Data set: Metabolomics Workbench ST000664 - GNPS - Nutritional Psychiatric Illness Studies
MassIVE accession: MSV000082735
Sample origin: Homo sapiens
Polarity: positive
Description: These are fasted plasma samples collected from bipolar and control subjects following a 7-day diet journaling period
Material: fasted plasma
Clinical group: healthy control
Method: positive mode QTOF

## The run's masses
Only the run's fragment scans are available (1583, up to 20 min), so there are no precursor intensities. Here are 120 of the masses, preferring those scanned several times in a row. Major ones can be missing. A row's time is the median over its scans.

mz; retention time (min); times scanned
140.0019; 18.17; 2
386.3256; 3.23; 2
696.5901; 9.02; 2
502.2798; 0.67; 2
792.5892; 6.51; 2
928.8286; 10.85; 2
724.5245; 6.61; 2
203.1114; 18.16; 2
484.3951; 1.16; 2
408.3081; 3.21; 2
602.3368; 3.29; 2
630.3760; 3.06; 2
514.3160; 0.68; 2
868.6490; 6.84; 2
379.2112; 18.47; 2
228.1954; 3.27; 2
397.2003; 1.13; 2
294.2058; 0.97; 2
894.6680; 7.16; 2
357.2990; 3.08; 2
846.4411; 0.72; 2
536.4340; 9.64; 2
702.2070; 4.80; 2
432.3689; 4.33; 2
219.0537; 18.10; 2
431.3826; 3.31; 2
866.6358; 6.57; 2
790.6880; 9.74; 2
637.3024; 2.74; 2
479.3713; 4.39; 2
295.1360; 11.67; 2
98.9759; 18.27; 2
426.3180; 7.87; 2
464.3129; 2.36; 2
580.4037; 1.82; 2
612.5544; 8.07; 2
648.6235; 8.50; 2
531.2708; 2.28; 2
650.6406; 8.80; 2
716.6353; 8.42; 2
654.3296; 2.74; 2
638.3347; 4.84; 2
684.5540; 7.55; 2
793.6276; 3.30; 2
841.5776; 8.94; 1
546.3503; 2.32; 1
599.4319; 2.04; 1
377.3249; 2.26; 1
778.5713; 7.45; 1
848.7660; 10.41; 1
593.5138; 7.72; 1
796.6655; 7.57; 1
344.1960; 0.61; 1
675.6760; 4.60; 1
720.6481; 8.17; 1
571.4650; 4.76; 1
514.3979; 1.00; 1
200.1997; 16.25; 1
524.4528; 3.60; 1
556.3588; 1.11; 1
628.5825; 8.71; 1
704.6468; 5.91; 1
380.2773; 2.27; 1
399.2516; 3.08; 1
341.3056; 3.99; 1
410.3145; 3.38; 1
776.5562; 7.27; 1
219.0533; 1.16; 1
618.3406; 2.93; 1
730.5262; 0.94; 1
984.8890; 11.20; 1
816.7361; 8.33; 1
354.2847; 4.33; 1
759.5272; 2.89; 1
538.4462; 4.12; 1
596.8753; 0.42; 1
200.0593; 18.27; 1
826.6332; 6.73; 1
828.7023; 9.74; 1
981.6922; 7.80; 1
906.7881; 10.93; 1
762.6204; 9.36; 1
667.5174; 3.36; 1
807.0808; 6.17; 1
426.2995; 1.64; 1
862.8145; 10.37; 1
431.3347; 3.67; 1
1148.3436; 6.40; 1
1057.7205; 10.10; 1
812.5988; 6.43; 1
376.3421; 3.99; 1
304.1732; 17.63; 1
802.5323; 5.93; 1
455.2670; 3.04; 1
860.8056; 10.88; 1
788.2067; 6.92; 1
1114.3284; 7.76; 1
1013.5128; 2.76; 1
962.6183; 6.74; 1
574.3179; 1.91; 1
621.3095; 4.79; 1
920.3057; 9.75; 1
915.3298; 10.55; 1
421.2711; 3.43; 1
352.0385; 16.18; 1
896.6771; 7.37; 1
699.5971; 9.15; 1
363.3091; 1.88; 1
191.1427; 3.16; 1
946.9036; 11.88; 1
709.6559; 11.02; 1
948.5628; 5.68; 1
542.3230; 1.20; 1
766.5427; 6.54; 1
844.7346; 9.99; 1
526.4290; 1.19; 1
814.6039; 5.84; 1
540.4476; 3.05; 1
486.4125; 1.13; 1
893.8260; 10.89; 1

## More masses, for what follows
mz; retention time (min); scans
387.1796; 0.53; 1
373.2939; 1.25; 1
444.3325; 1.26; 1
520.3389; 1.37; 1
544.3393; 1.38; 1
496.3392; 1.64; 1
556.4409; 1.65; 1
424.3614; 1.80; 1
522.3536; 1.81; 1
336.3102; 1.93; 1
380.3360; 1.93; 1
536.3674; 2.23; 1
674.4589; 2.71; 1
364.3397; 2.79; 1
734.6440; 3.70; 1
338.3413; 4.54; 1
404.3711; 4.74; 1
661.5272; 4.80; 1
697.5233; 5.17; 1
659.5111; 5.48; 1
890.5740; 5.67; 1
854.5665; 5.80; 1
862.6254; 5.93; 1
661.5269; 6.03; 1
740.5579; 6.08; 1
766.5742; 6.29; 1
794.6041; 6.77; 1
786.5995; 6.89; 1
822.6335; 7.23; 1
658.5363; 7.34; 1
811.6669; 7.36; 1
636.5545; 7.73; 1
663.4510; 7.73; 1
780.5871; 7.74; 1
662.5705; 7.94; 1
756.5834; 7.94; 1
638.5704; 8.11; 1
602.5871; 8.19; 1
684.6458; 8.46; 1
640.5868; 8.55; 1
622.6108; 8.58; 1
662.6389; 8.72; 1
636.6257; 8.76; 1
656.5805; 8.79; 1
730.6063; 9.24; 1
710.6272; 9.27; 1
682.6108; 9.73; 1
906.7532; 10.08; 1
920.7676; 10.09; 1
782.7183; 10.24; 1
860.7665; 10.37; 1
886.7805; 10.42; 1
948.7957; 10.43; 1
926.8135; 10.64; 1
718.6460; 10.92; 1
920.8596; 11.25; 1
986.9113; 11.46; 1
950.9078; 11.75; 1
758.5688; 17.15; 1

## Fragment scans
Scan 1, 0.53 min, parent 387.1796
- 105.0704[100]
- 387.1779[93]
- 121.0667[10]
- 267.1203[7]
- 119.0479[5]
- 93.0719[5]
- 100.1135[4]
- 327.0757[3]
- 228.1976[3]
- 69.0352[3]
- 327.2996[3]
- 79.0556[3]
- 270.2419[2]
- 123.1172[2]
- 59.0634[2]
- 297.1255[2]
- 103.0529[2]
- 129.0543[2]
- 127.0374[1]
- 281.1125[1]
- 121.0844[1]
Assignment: Tentatively Cc1ccc(C2OC3COC(c4ccc(C)cc4)OC3C(C(O)CO)O2)cc1 (C22H26O6, [M+H]+). This scan alone may not settle the call.
Peak assignments:
- m/z 387.1779 precursor
- m/z 105.0704 C8H9+
Possible structures for C22H26O6 [M+H]+ (probability):
- Cc1ccc(C2OC3COC(c4ccc(C)cc4)OC3C(C(O)CO)O2)cc1: 59%
- Cc1ccccc1C1OC2COC(c3ccccc3C)OC2C(C(O)CO)O1: 3%
- not listed: 38%

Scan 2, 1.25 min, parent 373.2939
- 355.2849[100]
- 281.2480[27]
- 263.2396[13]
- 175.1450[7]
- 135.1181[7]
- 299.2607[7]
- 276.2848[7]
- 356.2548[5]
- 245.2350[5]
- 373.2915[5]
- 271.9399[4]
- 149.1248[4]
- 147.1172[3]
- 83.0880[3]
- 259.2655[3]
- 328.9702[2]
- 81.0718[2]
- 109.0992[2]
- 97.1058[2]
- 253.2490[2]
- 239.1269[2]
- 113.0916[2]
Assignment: A weak lead: MG 18:1;O, C21H40O5, [M+H]+.
Peak assignments:
- m/z 373.2915 precursor
- m/z 355.2849 C21H39O4+
- m/z 299.2607 C18H35O3+
- m/z 281.2480 C18H33O2+
- m/z 135.1181 C10H15+

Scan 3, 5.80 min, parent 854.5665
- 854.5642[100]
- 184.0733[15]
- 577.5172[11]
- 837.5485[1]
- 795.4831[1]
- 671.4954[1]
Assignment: PC 42:10, C50H80NO8P, [M+H]+; phosphatidylcholine by its class-specific fragments.
Peak assignments:
- m/z 854.5642 precursor
- m/z 837.5485 C50H78O8P+
- m/z 577.5172 C37H69O4+
- m/z 184.0733 C5H15NO4P+

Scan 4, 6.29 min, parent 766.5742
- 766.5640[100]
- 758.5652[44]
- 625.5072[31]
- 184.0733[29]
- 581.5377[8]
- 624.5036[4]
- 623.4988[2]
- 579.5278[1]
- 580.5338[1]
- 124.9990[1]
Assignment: Lipid: PC O-36:5 (C44H80NO7P, [M+H]+). Sum composition; the individual chains are not resolved.
Peak assignments:
- m/z 184.0733 C5H15NO4P+

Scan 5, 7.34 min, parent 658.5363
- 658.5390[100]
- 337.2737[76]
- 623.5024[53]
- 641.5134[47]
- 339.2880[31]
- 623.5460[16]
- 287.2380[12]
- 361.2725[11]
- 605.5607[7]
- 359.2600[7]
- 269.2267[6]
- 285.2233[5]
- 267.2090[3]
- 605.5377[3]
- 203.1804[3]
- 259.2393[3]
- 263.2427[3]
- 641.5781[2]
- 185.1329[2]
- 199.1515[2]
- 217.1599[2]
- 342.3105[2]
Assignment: Fragments are those of a diacylglycerol. Mass fits DG 38:6, C41H68O5, as [M+NH4]+.
Peak assignments:
- m/z 658.5390 precursor
- m/z 641.5134 C41H69O5+
- m/z 623.5024 C41H67O4+
- m/z 361.2725 C23H37O3+
- m/z 359.2600 C23H35O3+
- m/z 339.2880 C21H39O3+
- m/z 337.2737 C21H37O3+
- m/z 287.2380 C20H31O+
- m/z 285.2233 C20H29O+
- m/z 269.2267 C20H29+

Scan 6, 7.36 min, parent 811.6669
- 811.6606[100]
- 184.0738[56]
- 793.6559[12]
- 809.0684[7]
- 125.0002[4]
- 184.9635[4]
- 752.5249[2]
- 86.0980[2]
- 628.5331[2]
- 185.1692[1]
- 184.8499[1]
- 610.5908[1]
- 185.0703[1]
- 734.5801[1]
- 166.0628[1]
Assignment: Fragments are those of a sphingomyelin. Mass fits SM 42:3;O2, C47H91N2O6P, as [M+H]+.
Peak assignments:
- m/z 811.6606 precursor
- m/z 793.6559 C47H90N2O5P+
- m/z 184.0738 C5H15NO4P+
- m/z 125.0002 C2H6O4P+

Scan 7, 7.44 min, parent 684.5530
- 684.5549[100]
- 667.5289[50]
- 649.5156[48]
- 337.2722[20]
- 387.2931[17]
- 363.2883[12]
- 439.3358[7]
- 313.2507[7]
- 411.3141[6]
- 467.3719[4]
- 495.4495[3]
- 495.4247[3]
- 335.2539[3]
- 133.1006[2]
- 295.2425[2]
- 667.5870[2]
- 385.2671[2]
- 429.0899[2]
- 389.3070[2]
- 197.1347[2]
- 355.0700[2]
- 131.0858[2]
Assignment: Fragments are those of a diacylglycerol. Mass fits DG 40:7, C43H70O5, as [M+NH4]+.
Peak assignments:
- m/z 684.5549 precursor
- m/z 667.5289 C43H71O5+
- m/z 649.5156 C43H69O4+
- m/z 467.3719 C28H51O5+
- m/z 363.2883 C23H39O3+
- m/z 337.2722 C21H37O3+
- m/z 313.2507 C22H33O+
- m/z 295.2425 C22H31+
- m/z 133.1006 C10H13+

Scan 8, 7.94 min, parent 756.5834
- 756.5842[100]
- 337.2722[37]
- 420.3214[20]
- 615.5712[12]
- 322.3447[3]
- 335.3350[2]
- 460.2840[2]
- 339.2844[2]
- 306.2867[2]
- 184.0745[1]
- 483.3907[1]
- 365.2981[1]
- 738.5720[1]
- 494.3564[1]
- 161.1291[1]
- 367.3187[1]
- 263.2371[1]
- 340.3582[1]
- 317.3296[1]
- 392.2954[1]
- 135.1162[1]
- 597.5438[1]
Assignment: C43H82NO7P, [M+H]+: PE O-38:3 or an isomer (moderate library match).
Peak assignments:
- m/z 756.5842 precursor
- m/z 615.5712 C41H75O3+
- m/z 420.3214 C22H47NO4P+
- m/z 337.2722 C21H37O3+
- m/z 322.3447 C22H44N+
- m/z 135.1162 C10H15+

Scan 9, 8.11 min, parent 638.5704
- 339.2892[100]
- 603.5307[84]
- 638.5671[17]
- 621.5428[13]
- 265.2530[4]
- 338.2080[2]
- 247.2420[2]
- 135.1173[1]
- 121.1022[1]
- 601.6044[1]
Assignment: Fragments are those of a diacylglycerol. Mass fits DG 18:1_18:1, C39H72O5, as [M+NH4]+. Chain lengths come from the fragments; sn-positions and double-bond positions are open.
Peak assignments:
- m/z 638.5671 precursor
- m/z 621.5428 C39H73O5+
- m/z 603.5307 C39H71O4+
- m/z 339.2892 C21H39O3+
- m/z 265.2530 C18H33O+

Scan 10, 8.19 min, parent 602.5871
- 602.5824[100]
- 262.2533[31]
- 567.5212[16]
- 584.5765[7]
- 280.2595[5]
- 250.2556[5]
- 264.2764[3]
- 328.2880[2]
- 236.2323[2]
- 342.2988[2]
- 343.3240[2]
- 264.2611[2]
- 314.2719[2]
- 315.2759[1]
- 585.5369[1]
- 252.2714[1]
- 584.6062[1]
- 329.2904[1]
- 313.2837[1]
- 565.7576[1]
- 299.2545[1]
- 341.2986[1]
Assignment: A weak lead: Cer 40:2;O2, C40H77NO3, [M+H-H2O]+. This scan alone may not settle the call.
Peak assignments:
- m/z 602.5824 precursor
- m/z 584.5765 C40H74NO+
- m/z 262.2533 C18H32N+

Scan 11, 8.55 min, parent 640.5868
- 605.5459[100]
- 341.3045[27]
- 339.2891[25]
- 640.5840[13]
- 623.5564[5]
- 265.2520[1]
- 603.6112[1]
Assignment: The fragments point to diacylglycerol: DG 18:0_18:1, C39H74O5, [M+NH4]+.
Peak assignments:
- m/z 640.5840 precursor
- m/z 341.3045 C21H41O3+
- m/z 339.2891 C21H39O3+

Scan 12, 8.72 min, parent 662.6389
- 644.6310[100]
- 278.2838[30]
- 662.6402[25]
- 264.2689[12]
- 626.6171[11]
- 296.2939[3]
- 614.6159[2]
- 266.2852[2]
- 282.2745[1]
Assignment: A weak lead: Cer 43:2;O2, C43H83NO3, [M+H]+.
Peak assignments:
- m/z 662.6402 precursor
- m/z 644.6310 C43H82NO2+
- m/z 278.2838 C19H36N+
- m/z 264.2689 C18H34N+

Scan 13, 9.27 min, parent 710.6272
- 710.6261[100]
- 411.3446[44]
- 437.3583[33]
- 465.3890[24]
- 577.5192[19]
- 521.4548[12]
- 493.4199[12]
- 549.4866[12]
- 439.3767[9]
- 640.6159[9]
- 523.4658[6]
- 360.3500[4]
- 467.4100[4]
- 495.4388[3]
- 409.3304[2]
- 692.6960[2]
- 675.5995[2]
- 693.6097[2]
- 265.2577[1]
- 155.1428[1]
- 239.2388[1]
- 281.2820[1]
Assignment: [M+NH4]+ of TG 40:1, C43H80O6 (rule-based lipid annotation).
Peak assignments:
- m/z 710.6261 precursor
- m/z 577.5192 C37H69O4+
- m/z 549.4866 C35H65O4+
- m/z 521.4548 C33H61O4+
- m/z 495.4388 C31H59O4+
- m/z 467.4100 C29H55O4+
- m/z 439.3767 C27H51O4+
- m/z 411.3446 C25H47O4+
- m/z 409.3304 C25H45O4+
- m/z 360.3500 C21H46NO3+

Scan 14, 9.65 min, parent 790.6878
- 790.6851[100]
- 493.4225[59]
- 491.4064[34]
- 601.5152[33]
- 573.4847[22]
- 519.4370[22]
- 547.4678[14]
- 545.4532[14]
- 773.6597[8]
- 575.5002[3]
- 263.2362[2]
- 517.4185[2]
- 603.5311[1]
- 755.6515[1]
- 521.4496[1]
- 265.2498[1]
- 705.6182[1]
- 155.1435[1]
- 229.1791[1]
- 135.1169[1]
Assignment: Lipid: TG 46:3 (C49H88O6, [M+NH4]+).
Peak assignments:
- m/z 790.6851 precursor
- m/z 601.5152 C39H69O4+
- m/z 575.5002 C37H67O4+
- m/z 573.4847 C37H65O4+
- m/z 545.4532 C35H61O4+
- m/z 493.4225 C31H57O4+
- m/z 491.4064 C31H55O4+

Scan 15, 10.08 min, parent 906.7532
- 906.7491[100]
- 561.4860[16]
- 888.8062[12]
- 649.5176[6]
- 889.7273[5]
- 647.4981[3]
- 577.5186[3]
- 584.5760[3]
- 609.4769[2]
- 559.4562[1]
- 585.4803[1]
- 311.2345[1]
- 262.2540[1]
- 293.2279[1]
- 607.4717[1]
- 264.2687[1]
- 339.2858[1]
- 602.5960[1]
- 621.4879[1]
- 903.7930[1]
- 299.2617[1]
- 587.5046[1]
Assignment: triacylglycerol; TG 55:8; C58H96O6; [M+NH4]+.
Peak assignments:
- m/z 906.7491 precursor
- m/z 889.7273 C58H97O6+
- m/z 649.5176 C43H69O4+
- m/z 621.4879 C41H65O4+
- m/z 609.4769 C39H63NO4+•
- m/z 607.4717 C40H63O4+
- m/z 587.5046 C38H67O4+
- m/z 584.5760 C40H74NO+
- m/z 577.5186 C37H69O4+
- m/z 561.4860 C36H65O4+
- m/z 293.2279 C22H29+
- m/z 264.2687 C18H34N+
- m/z 262.2540 C18H32N+

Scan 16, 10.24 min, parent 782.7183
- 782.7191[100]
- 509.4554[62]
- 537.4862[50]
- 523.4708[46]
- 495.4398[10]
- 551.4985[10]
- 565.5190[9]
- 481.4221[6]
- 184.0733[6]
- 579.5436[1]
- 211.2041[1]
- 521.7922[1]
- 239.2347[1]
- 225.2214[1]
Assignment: Lipid: TG 45:0 (C48H92O6, [M+NH4]+).
Peak assignments:
- m/z 782.7191 precursor
- m/z 565.5190 C36H69O4+
- m/z 537.4862 C34H65O4+
- m/z 523.4708 C33H63O4+
- m/z 509.4554 C32H61O4+
- m/z 495.4398 C31H59O4+
- m/z 481.4221 C30H57O4+

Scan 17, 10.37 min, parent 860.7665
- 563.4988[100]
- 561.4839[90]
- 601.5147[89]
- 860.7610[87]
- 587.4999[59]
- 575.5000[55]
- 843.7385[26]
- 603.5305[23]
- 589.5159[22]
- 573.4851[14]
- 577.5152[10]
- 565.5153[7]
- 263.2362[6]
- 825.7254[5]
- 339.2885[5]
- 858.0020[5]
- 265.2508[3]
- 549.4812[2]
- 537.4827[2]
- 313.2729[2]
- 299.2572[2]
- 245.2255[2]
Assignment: Lipid: TG 51:3 (C54H98O6, [M+NH4]+). Only the total of carbons and double bonds is known.
Peak assignments:
- m/z 860.7610 precursor
- m/z 843.7385 C54H99O6+
- m/z 603.5305 C39H71O4+
- m/z 589.5159 C38H69O4+
- m/z 587.4999 C38H67O4+
- m/z 577.5152 C37H69O4+
- m/z 575.5000 C37H67O4+
- m/z 573.4851 C37H65O4+
- m/z 565.5153 C36H69O4+
- m/z 561.4839 C36H65O4+
- m/z 339.2885 C21H39O3+
- m/z 263.2362 C18H31O+

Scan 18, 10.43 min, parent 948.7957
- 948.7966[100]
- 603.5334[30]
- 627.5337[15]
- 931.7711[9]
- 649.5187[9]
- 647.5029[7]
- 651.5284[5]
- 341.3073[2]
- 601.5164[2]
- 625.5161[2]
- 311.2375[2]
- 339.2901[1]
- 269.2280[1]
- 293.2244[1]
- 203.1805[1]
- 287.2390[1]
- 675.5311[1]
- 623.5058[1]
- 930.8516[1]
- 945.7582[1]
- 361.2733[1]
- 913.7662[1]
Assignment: Lipid: TG 58:8 (C61H102O6, [M+NH4]+).
Peak assignments:
- m/z 948.7966 precursor
- m/z 931.7711 C61H103O6+
- m/z 649.5187 C43H69O4+
- m/z 647.5029 C43H67O4+
- m/z 627.5337 C41H71O4+
- m/z 625.5161 C41H69O4+
- m/z 603.5334 C39H71O4+
- m/z 601.5164 C39H69O4+
- m/z 341.3073 C21H41O3+
- m/z 339.2901 C21H39O3+
- m/z 311.2375 C22H31O+

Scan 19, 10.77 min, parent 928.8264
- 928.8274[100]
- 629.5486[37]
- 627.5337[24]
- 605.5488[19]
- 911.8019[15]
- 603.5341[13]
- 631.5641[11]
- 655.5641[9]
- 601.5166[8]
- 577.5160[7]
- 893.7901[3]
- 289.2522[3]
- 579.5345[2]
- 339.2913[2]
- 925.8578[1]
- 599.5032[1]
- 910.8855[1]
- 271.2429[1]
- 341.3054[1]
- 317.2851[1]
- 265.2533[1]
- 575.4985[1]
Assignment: triacylglycerol; TG 56:4; C59H106O6; [M+NH4]+.
Peak assignments:
- m/z 928.8274 precursor
- m/z 911.8019 C59H107O6+
- m/z 893.7901 C59H105O5+
- m/z 655.5641 C43H75O4+
- m/z 631.5641 C41H75O4+
- m/z 629.5486 C41H73O4+
- m/z 627.5337 C41H71O4+
- m/z 605.5488 C39H73O4+
- m/z 603.5341 C39H71O4+
- m/z 601.5166 C39H69O4+
- m/z 579.5345 C37H71O4+
- m/z 577.5160 C37H69O4+
- m/z 339.2913 C21H39O3+
- m/z 289.2522 C20H33O+

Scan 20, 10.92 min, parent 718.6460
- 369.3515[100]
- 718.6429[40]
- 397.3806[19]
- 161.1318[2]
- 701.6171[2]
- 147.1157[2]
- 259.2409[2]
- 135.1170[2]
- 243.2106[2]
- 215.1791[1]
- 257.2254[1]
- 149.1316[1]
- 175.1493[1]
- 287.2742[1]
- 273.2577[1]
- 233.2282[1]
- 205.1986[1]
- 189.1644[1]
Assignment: Fragments are those of a cholesteryl ester. Mass fits CE 22:4, C49H80O2, as [M+NH4]+.
Peak assignments:
- m/z 718.6429 precursor
- m/z 397.3806 C29H49+
- m/z 369.3515 C27H45+

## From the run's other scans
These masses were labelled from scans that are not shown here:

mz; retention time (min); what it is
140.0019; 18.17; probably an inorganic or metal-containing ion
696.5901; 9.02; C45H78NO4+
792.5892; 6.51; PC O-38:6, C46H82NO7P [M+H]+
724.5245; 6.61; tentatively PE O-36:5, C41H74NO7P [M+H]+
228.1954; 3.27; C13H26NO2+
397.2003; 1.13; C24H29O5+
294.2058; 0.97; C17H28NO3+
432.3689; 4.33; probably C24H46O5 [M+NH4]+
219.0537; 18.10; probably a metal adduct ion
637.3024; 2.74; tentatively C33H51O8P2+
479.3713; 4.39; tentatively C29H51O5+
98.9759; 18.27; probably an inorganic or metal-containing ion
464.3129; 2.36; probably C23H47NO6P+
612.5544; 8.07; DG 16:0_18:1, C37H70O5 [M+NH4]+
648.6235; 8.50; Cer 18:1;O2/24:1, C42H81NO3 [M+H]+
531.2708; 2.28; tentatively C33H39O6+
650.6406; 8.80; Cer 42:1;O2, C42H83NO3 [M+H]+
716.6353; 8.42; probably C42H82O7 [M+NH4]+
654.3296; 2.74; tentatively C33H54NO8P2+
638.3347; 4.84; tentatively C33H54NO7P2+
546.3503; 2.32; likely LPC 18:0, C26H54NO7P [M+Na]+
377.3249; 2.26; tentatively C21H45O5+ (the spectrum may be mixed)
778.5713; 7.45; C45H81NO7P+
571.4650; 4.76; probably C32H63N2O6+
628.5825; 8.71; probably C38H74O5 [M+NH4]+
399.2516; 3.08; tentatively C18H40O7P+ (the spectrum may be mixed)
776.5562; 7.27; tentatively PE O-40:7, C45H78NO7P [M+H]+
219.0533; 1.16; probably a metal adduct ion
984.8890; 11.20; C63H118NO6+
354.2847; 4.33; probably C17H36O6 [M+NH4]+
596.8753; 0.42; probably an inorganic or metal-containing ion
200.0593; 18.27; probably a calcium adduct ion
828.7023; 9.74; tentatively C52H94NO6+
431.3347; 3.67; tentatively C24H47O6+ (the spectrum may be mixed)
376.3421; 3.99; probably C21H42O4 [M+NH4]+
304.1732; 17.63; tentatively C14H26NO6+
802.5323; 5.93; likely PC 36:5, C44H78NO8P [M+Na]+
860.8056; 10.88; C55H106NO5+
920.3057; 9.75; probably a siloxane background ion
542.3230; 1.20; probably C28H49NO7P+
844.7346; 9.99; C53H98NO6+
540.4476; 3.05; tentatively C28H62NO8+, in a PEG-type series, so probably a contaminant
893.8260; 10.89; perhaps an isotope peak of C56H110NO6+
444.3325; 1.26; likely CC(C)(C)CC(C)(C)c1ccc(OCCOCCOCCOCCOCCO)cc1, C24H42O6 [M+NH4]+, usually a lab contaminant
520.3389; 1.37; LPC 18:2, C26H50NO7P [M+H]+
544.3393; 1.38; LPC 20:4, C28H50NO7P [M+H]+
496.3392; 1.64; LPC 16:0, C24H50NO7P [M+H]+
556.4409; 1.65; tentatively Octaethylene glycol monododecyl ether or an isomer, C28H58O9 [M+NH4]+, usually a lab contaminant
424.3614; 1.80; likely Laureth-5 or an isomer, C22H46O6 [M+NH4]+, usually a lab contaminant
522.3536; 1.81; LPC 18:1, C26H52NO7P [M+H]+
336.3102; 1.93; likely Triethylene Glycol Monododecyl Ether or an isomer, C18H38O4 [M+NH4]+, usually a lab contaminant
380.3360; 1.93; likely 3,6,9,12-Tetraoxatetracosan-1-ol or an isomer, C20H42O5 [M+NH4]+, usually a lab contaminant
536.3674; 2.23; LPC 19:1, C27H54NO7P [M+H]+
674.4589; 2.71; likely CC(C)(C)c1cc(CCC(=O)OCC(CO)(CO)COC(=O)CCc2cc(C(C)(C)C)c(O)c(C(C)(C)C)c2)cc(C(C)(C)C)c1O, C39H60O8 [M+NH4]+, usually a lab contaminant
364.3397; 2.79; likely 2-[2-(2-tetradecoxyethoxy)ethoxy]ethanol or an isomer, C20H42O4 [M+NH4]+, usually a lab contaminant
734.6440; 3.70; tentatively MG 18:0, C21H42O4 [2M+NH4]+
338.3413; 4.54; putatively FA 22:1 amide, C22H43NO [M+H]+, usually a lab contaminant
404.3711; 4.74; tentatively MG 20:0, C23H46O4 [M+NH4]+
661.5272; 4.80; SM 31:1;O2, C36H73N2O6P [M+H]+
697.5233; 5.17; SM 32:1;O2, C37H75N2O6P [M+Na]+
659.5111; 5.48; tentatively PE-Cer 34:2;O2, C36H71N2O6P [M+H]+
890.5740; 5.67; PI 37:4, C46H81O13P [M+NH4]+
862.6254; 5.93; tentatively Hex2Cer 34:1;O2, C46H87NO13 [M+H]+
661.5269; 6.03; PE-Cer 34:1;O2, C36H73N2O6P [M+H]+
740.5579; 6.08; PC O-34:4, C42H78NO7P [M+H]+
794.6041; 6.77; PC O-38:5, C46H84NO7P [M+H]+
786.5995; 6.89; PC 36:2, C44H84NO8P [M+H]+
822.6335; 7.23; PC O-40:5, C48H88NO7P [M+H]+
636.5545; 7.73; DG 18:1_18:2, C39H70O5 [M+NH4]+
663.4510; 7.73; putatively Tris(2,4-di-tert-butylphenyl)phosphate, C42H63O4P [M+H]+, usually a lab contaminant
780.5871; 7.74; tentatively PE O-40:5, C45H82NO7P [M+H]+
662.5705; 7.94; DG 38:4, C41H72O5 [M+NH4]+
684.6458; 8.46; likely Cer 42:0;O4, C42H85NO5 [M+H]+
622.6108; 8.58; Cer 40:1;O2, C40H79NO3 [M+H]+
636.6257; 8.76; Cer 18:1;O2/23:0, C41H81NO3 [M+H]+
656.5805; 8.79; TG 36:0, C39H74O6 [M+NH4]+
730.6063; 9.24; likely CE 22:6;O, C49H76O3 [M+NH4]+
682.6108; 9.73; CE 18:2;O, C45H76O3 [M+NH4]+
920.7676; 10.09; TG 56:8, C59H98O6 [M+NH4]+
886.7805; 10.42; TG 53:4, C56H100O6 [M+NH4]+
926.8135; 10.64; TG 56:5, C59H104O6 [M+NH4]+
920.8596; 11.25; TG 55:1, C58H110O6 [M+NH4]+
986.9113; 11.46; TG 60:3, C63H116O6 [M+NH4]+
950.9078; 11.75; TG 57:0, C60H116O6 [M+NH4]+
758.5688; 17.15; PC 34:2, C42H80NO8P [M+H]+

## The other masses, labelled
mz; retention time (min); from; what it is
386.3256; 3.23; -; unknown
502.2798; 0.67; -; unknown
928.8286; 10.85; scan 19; TG 56:4, C59H106O6 [M+NH4]+
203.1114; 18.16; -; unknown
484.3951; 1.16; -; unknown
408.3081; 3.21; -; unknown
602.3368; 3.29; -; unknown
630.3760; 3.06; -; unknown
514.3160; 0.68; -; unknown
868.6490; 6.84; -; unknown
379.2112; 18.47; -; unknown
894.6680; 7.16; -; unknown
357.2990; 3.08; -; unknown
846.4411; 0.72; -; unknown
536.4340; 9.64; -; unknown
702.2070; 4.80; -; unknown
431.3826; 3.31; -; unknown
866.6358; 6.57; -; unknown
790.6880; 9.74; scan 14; TG 46:3, C49H88O6 [M+NH4]+
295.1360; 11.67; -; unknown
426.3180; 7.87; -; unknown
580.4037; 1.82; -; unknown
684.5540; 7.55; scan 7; DG 40:7, C43H70O5 [M+NH4]+
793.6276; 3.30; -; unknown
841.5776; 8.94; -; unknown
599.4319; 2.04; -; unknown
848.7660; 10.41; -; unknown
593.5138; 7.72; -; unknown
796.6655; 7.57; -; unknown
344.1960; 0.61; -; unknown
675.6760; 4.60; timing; probably [2M+H]+ of the molecule that gives 338.3413 (putatively FA 22:1 amide), usually a lab contaminant
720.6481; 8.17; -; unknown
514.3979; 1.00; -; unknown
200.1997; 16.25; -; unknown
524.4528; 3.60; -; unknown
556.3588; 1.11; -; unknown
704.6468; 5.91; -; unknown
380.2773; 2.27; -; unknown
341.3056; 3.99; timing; probably [M+H-H2O]+ of the molecule that gives 376.3421 (C21H42O4)
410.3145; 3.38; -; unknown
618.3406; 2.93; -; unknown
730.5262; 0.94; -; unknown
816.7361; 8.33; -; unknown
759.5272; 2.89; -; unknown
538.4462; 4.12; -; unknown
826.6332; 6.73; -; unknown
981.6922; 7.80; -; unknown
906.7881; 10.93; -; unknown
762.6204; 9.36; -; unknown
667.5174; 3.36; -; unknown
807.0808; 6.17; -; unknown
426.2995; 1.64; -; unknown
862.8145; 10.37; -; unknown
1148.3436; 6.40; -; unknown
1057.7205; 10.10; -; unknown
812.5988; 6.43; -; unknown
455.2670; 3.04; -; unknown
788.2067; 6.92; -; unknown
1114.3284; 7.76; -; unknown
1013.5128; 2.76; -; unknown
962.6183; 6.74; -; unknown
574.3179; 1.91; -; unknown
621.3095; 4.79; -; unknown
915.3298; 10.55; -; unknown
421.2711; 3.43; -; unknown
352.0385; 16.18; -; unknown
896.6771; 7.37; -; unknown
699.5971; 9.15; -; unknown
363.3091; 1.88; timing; probably [M+H]+ of the molecule that gives 380.3360 (likely 3,6,9,12-Tetraoxatetracosan-1-ol or an isomer), usually a lab contaminant
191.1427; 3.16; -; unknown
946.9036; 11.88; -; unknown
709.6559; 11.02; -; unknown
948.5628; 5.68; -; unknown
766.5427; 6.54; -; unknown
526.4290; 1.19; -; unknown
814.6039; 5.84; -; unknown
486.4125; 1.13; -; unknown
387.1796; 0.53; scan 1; tentatively Cc1ccc(C2OC3COC(c4ccc(C)cc4)OC3C(C(O)CO)O2)cc1, C22H26O6 [M+H]+
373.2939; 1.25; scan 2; tentatively MG 18:1;O, C21H40O5 [M+H]+
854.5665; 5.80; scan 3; PC 42:10, C50H80NO8P [M+H]+
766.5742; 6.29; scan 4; PC O-36:5, C44H80NO7P [M+H]+
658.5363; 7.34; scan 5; DG 38:6, C41H68O5 [M+NH4]+
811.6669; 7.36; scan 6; SM 42:3;O2, C47H91N2O6P [M+H]+
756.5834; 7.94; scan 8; tentatively PE O-38:3 or an isomer, C43H82NO7P [M+H]+
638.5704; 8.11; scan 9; DG 18:1_18:1, C39H72O5 [M+NH4]+
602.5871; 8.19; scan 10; tentatively Cer 40:2;O2, C40H77NO3 [M+H-H2O]+
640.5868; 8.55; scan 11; DG 18:0_18:1, C39H74O5 [M+NH4]+
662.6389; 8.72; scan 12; tentatively Cer 43:2;O2, C43H83NO3 [M+H]+
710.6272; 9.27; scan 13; TG 40:1, C43H80O6 [M+NH4]+
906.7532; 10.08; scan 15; TG 55:8, C58H96O6 [M+NH4]+
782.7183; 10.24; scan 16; TG 45:0, C48H92O6 [M+NH4]+
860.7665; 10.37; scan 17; TG 51:3, C54H98O6 [M+NH4]+
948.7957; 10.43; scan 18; TG 58:8, C61H102O6 [M+NH4]+
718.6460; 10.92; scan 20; CE 22:4, C49H80O2 [M+NH4]+

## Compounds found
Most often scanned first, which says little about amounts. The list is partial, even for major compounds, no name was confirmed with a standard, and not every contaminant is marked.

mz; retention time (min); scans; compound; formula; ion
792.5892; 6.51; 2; PC O-38:6; C46H82NO7P; [M+H]+
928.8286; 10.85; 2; TG 56:4; C59H106O6; [M+NH4]+
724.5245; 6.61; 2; tentatively PE O-36:5; C41H74NO7P; [M+H]+
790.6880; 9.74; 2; TG 46:3; C49H88O6; [M+NH4]+
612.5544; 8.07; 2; DG 16:0_18:1; C37H70O5; [M+NH4]+
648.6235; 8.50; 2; Cer 18:1;O2/24:1; C42H81NO3; [M+H]+
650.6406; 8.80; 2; Cer 42:1;O2; C42H83NO3; [M+H]+
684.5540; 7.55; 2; DG 40:7; C43H70O5; [M+NH4]+
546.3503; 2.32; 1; likely LPC 18:0; C26H54NO7P; [M+Na]+
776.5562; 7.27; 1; tentatively PE O-40:7; C45H78NO7P; [M+H]+
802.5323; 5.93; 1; likely PC 36:5; C44H78NO8P; [M+Na]+
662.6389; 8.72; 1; tentatively Cer 43:2;O2; C43H83NO3; [M+H]+
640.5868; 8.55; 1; DG 18:0_18:1; C39H74O5; [M+NH4]+
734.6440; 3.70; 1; tentatively MG 18:0; C21H42O4; [2M+NH4]+
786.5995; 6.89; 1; PC 36:2; C44H84NO8P; [M+H]+
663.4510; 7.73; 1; putatively Tris(2,4-di-tert-butylphenyl)phosphate, usually a lab contaminant; C42H63O4P; [M+H]+
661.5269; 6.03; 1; PE-Cer 34:1;O2; C36H73N2O6P; [M+H]+
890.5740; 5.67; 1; PI 37:4; C46H81O13P; [M+NH4]+
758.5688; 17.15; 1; PC 34:2; C42H80NO8P; [M+H]+
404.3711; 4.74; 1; tentatively MG 20:0; C23H46O4; [M+NH4]+
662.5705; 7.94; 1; DG 38:4; C41H72O5; [M+NH4]+
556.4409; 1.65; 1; tentatively Octaethylene glycol monododecyl ether or an isomer, usually a lab contaminant; C28H58O9; [M+NH4]+
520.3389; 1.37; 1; LPC 18:2; C26H50NO7P; [M+H]+
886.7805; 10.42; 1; TG 53:4; C56H100O6; [M+NH4]+
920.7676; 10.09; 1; TG 56:8; C59H98O6; [M+NH4]+
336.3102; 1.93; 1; likely Triethylene Glycol Monododecyl Ether or an isomer, usually a lab contaminant; C18H38O4; [M+NH4]+
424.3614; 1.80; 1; likely Laureth-5 or an isomer, usually a lab contaminant; C22H46O6; [M+NH4]+
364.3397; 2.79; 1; likely 2-[2-(2-tetradecoxyethoxy)ethoxy]ethanol or an isomer, usually a lab contaminant; C20H42O4; [M+NH4]+
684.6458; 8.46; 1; likely Cer 42:0;O4; C42H85NO5; [M+H]+
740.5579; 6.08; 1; PC O-34:4; C42H78NO7P; [M+H]+
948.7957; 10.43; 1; TG 58:8; C61H102O6; [M+NH4]+
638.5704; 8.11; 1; DG 18:1_18:1; C39H72O5; [M+NH4]+
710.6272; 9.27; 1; TG 40:1; C43H80O6; [M+NH4]+
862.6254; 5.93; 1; tentatively Hex2Cer 34:1;O2; C46H87NO13; [M+H]+
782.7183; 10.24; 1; TG 45:0; C48H92O6; [M+NH4]+
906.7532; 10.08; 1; TG 55:8; C58H96O6; [M+NH4]+
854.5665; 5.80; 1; PC 42:10; C50H80NO8P; [M+H]+
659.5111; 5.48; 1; tentatively PE-Cer 34:2;O2; C36H71N2O6P; [M+H]+
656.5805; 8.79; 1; TG 36:0; C39H74O6; [M+NH4]+
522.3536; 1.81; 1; LPC 18:1; C26H52NO7P; [M+H]+
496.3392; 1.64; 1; LPC 16:0; C24H50NO7P; [M+H]+
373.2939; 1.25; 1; tentatively MG 18:1;O; C21H40O5; [M+H]+
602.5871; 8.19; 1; tentatively Cer 40:2;O2; C40H77NO3; [M+H-H2O]+
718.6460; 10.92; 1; CE 22:4; C49H80O2; [M+NH4]+
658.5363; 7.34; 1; DG 38:6; C41H68O5; [M+NH4]+
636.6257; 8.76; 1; Cer 18:1;O2/23:0; C41H81NO3; [M+H]+
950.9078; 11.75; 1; TG 57:0; C60H116O6; [M+NH4]+
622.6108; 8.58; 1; Cer 40:1;O2; C40H79NO3; [M+H]+
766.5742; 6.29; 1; PC O-36:5; C44H80NO7P; [M+H]+
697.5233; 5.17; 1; SM 32:1;O2; C37H75N2O6P; [M+Na]+
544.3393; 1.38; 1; LPC 20:4; C28H50NO7P; [M+H]+
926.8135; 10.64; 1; TG 56:5; C59H104O6; [M+NH4]+
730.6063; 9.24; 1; likely CE 22:6;O; C49H76O3; [M+NH4]+
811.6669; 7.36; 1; SM 42:3;O2; C47H91N2O6P; [M+H]+
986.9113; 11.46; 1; TG 60:3; C63H116O6; [M+NH4]+
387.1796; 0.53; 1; tentatively Cc1ccc(C2OC3COC(c4ccc(C)cc4)OC3C(C(O)CO)O2)cc1; C22H26O6; [M+H]+
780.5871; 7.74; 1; tentatively PE O-40:5; C45H82NO7P; [M+H]+
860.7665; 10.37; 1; TG 51:3; C54H98O6; [M+NH4]+
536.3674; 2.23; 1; LPC 19:1; C27H54NO7P; [M+H]+
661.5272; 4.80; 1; SM 31:1;O2; C36H73N2O6P; [M+H]+
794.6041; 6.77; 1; PC O-38:5; C46H84NO7P; [M+H]+
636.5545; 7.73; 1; DG 18:1_18:2; C39H70O5; [M+NH4]+
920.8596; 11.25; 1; TG 55:1; C58H110O6; [M+NH4]+
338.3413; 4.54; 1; putatively FA 22:1 amide, usually a lab contaminant; C22H43NO; [M+H]+
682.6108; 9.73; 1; CE 18:2;O; C45H76O3; [M+NH4]+
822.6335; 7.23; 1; PC O-40:5; C48H88NO7P; [M+H]+
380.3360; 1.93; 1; likely 3,6,9,12-Tetraoxatetracosan-1-ol or an isomer, usually a lab contaminant; C20H42O5; [M+NH4]+
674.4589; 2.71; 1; likely CC(C)(C)c1cc(CCC(=O)OCC(CO)(CO)COC(=O)CCc2cc(C(C)(C)C)c(O)c(C(C)(C)C)c2)cc(C(C)(C)C)c1O, usually a lab contaminant; C39H60O8; [M+NH4]+
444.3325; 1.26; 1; likely CC(C)(C)CC(C)(C)c1ccc(OCCOCCOCCOCCOCCO)cc1, usually a lab contaminant; C24H42O6; [M+NH4]+
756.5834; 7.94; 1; tentatively PE O-38:3 or an isomer; C43H82NO7P; [M+H]+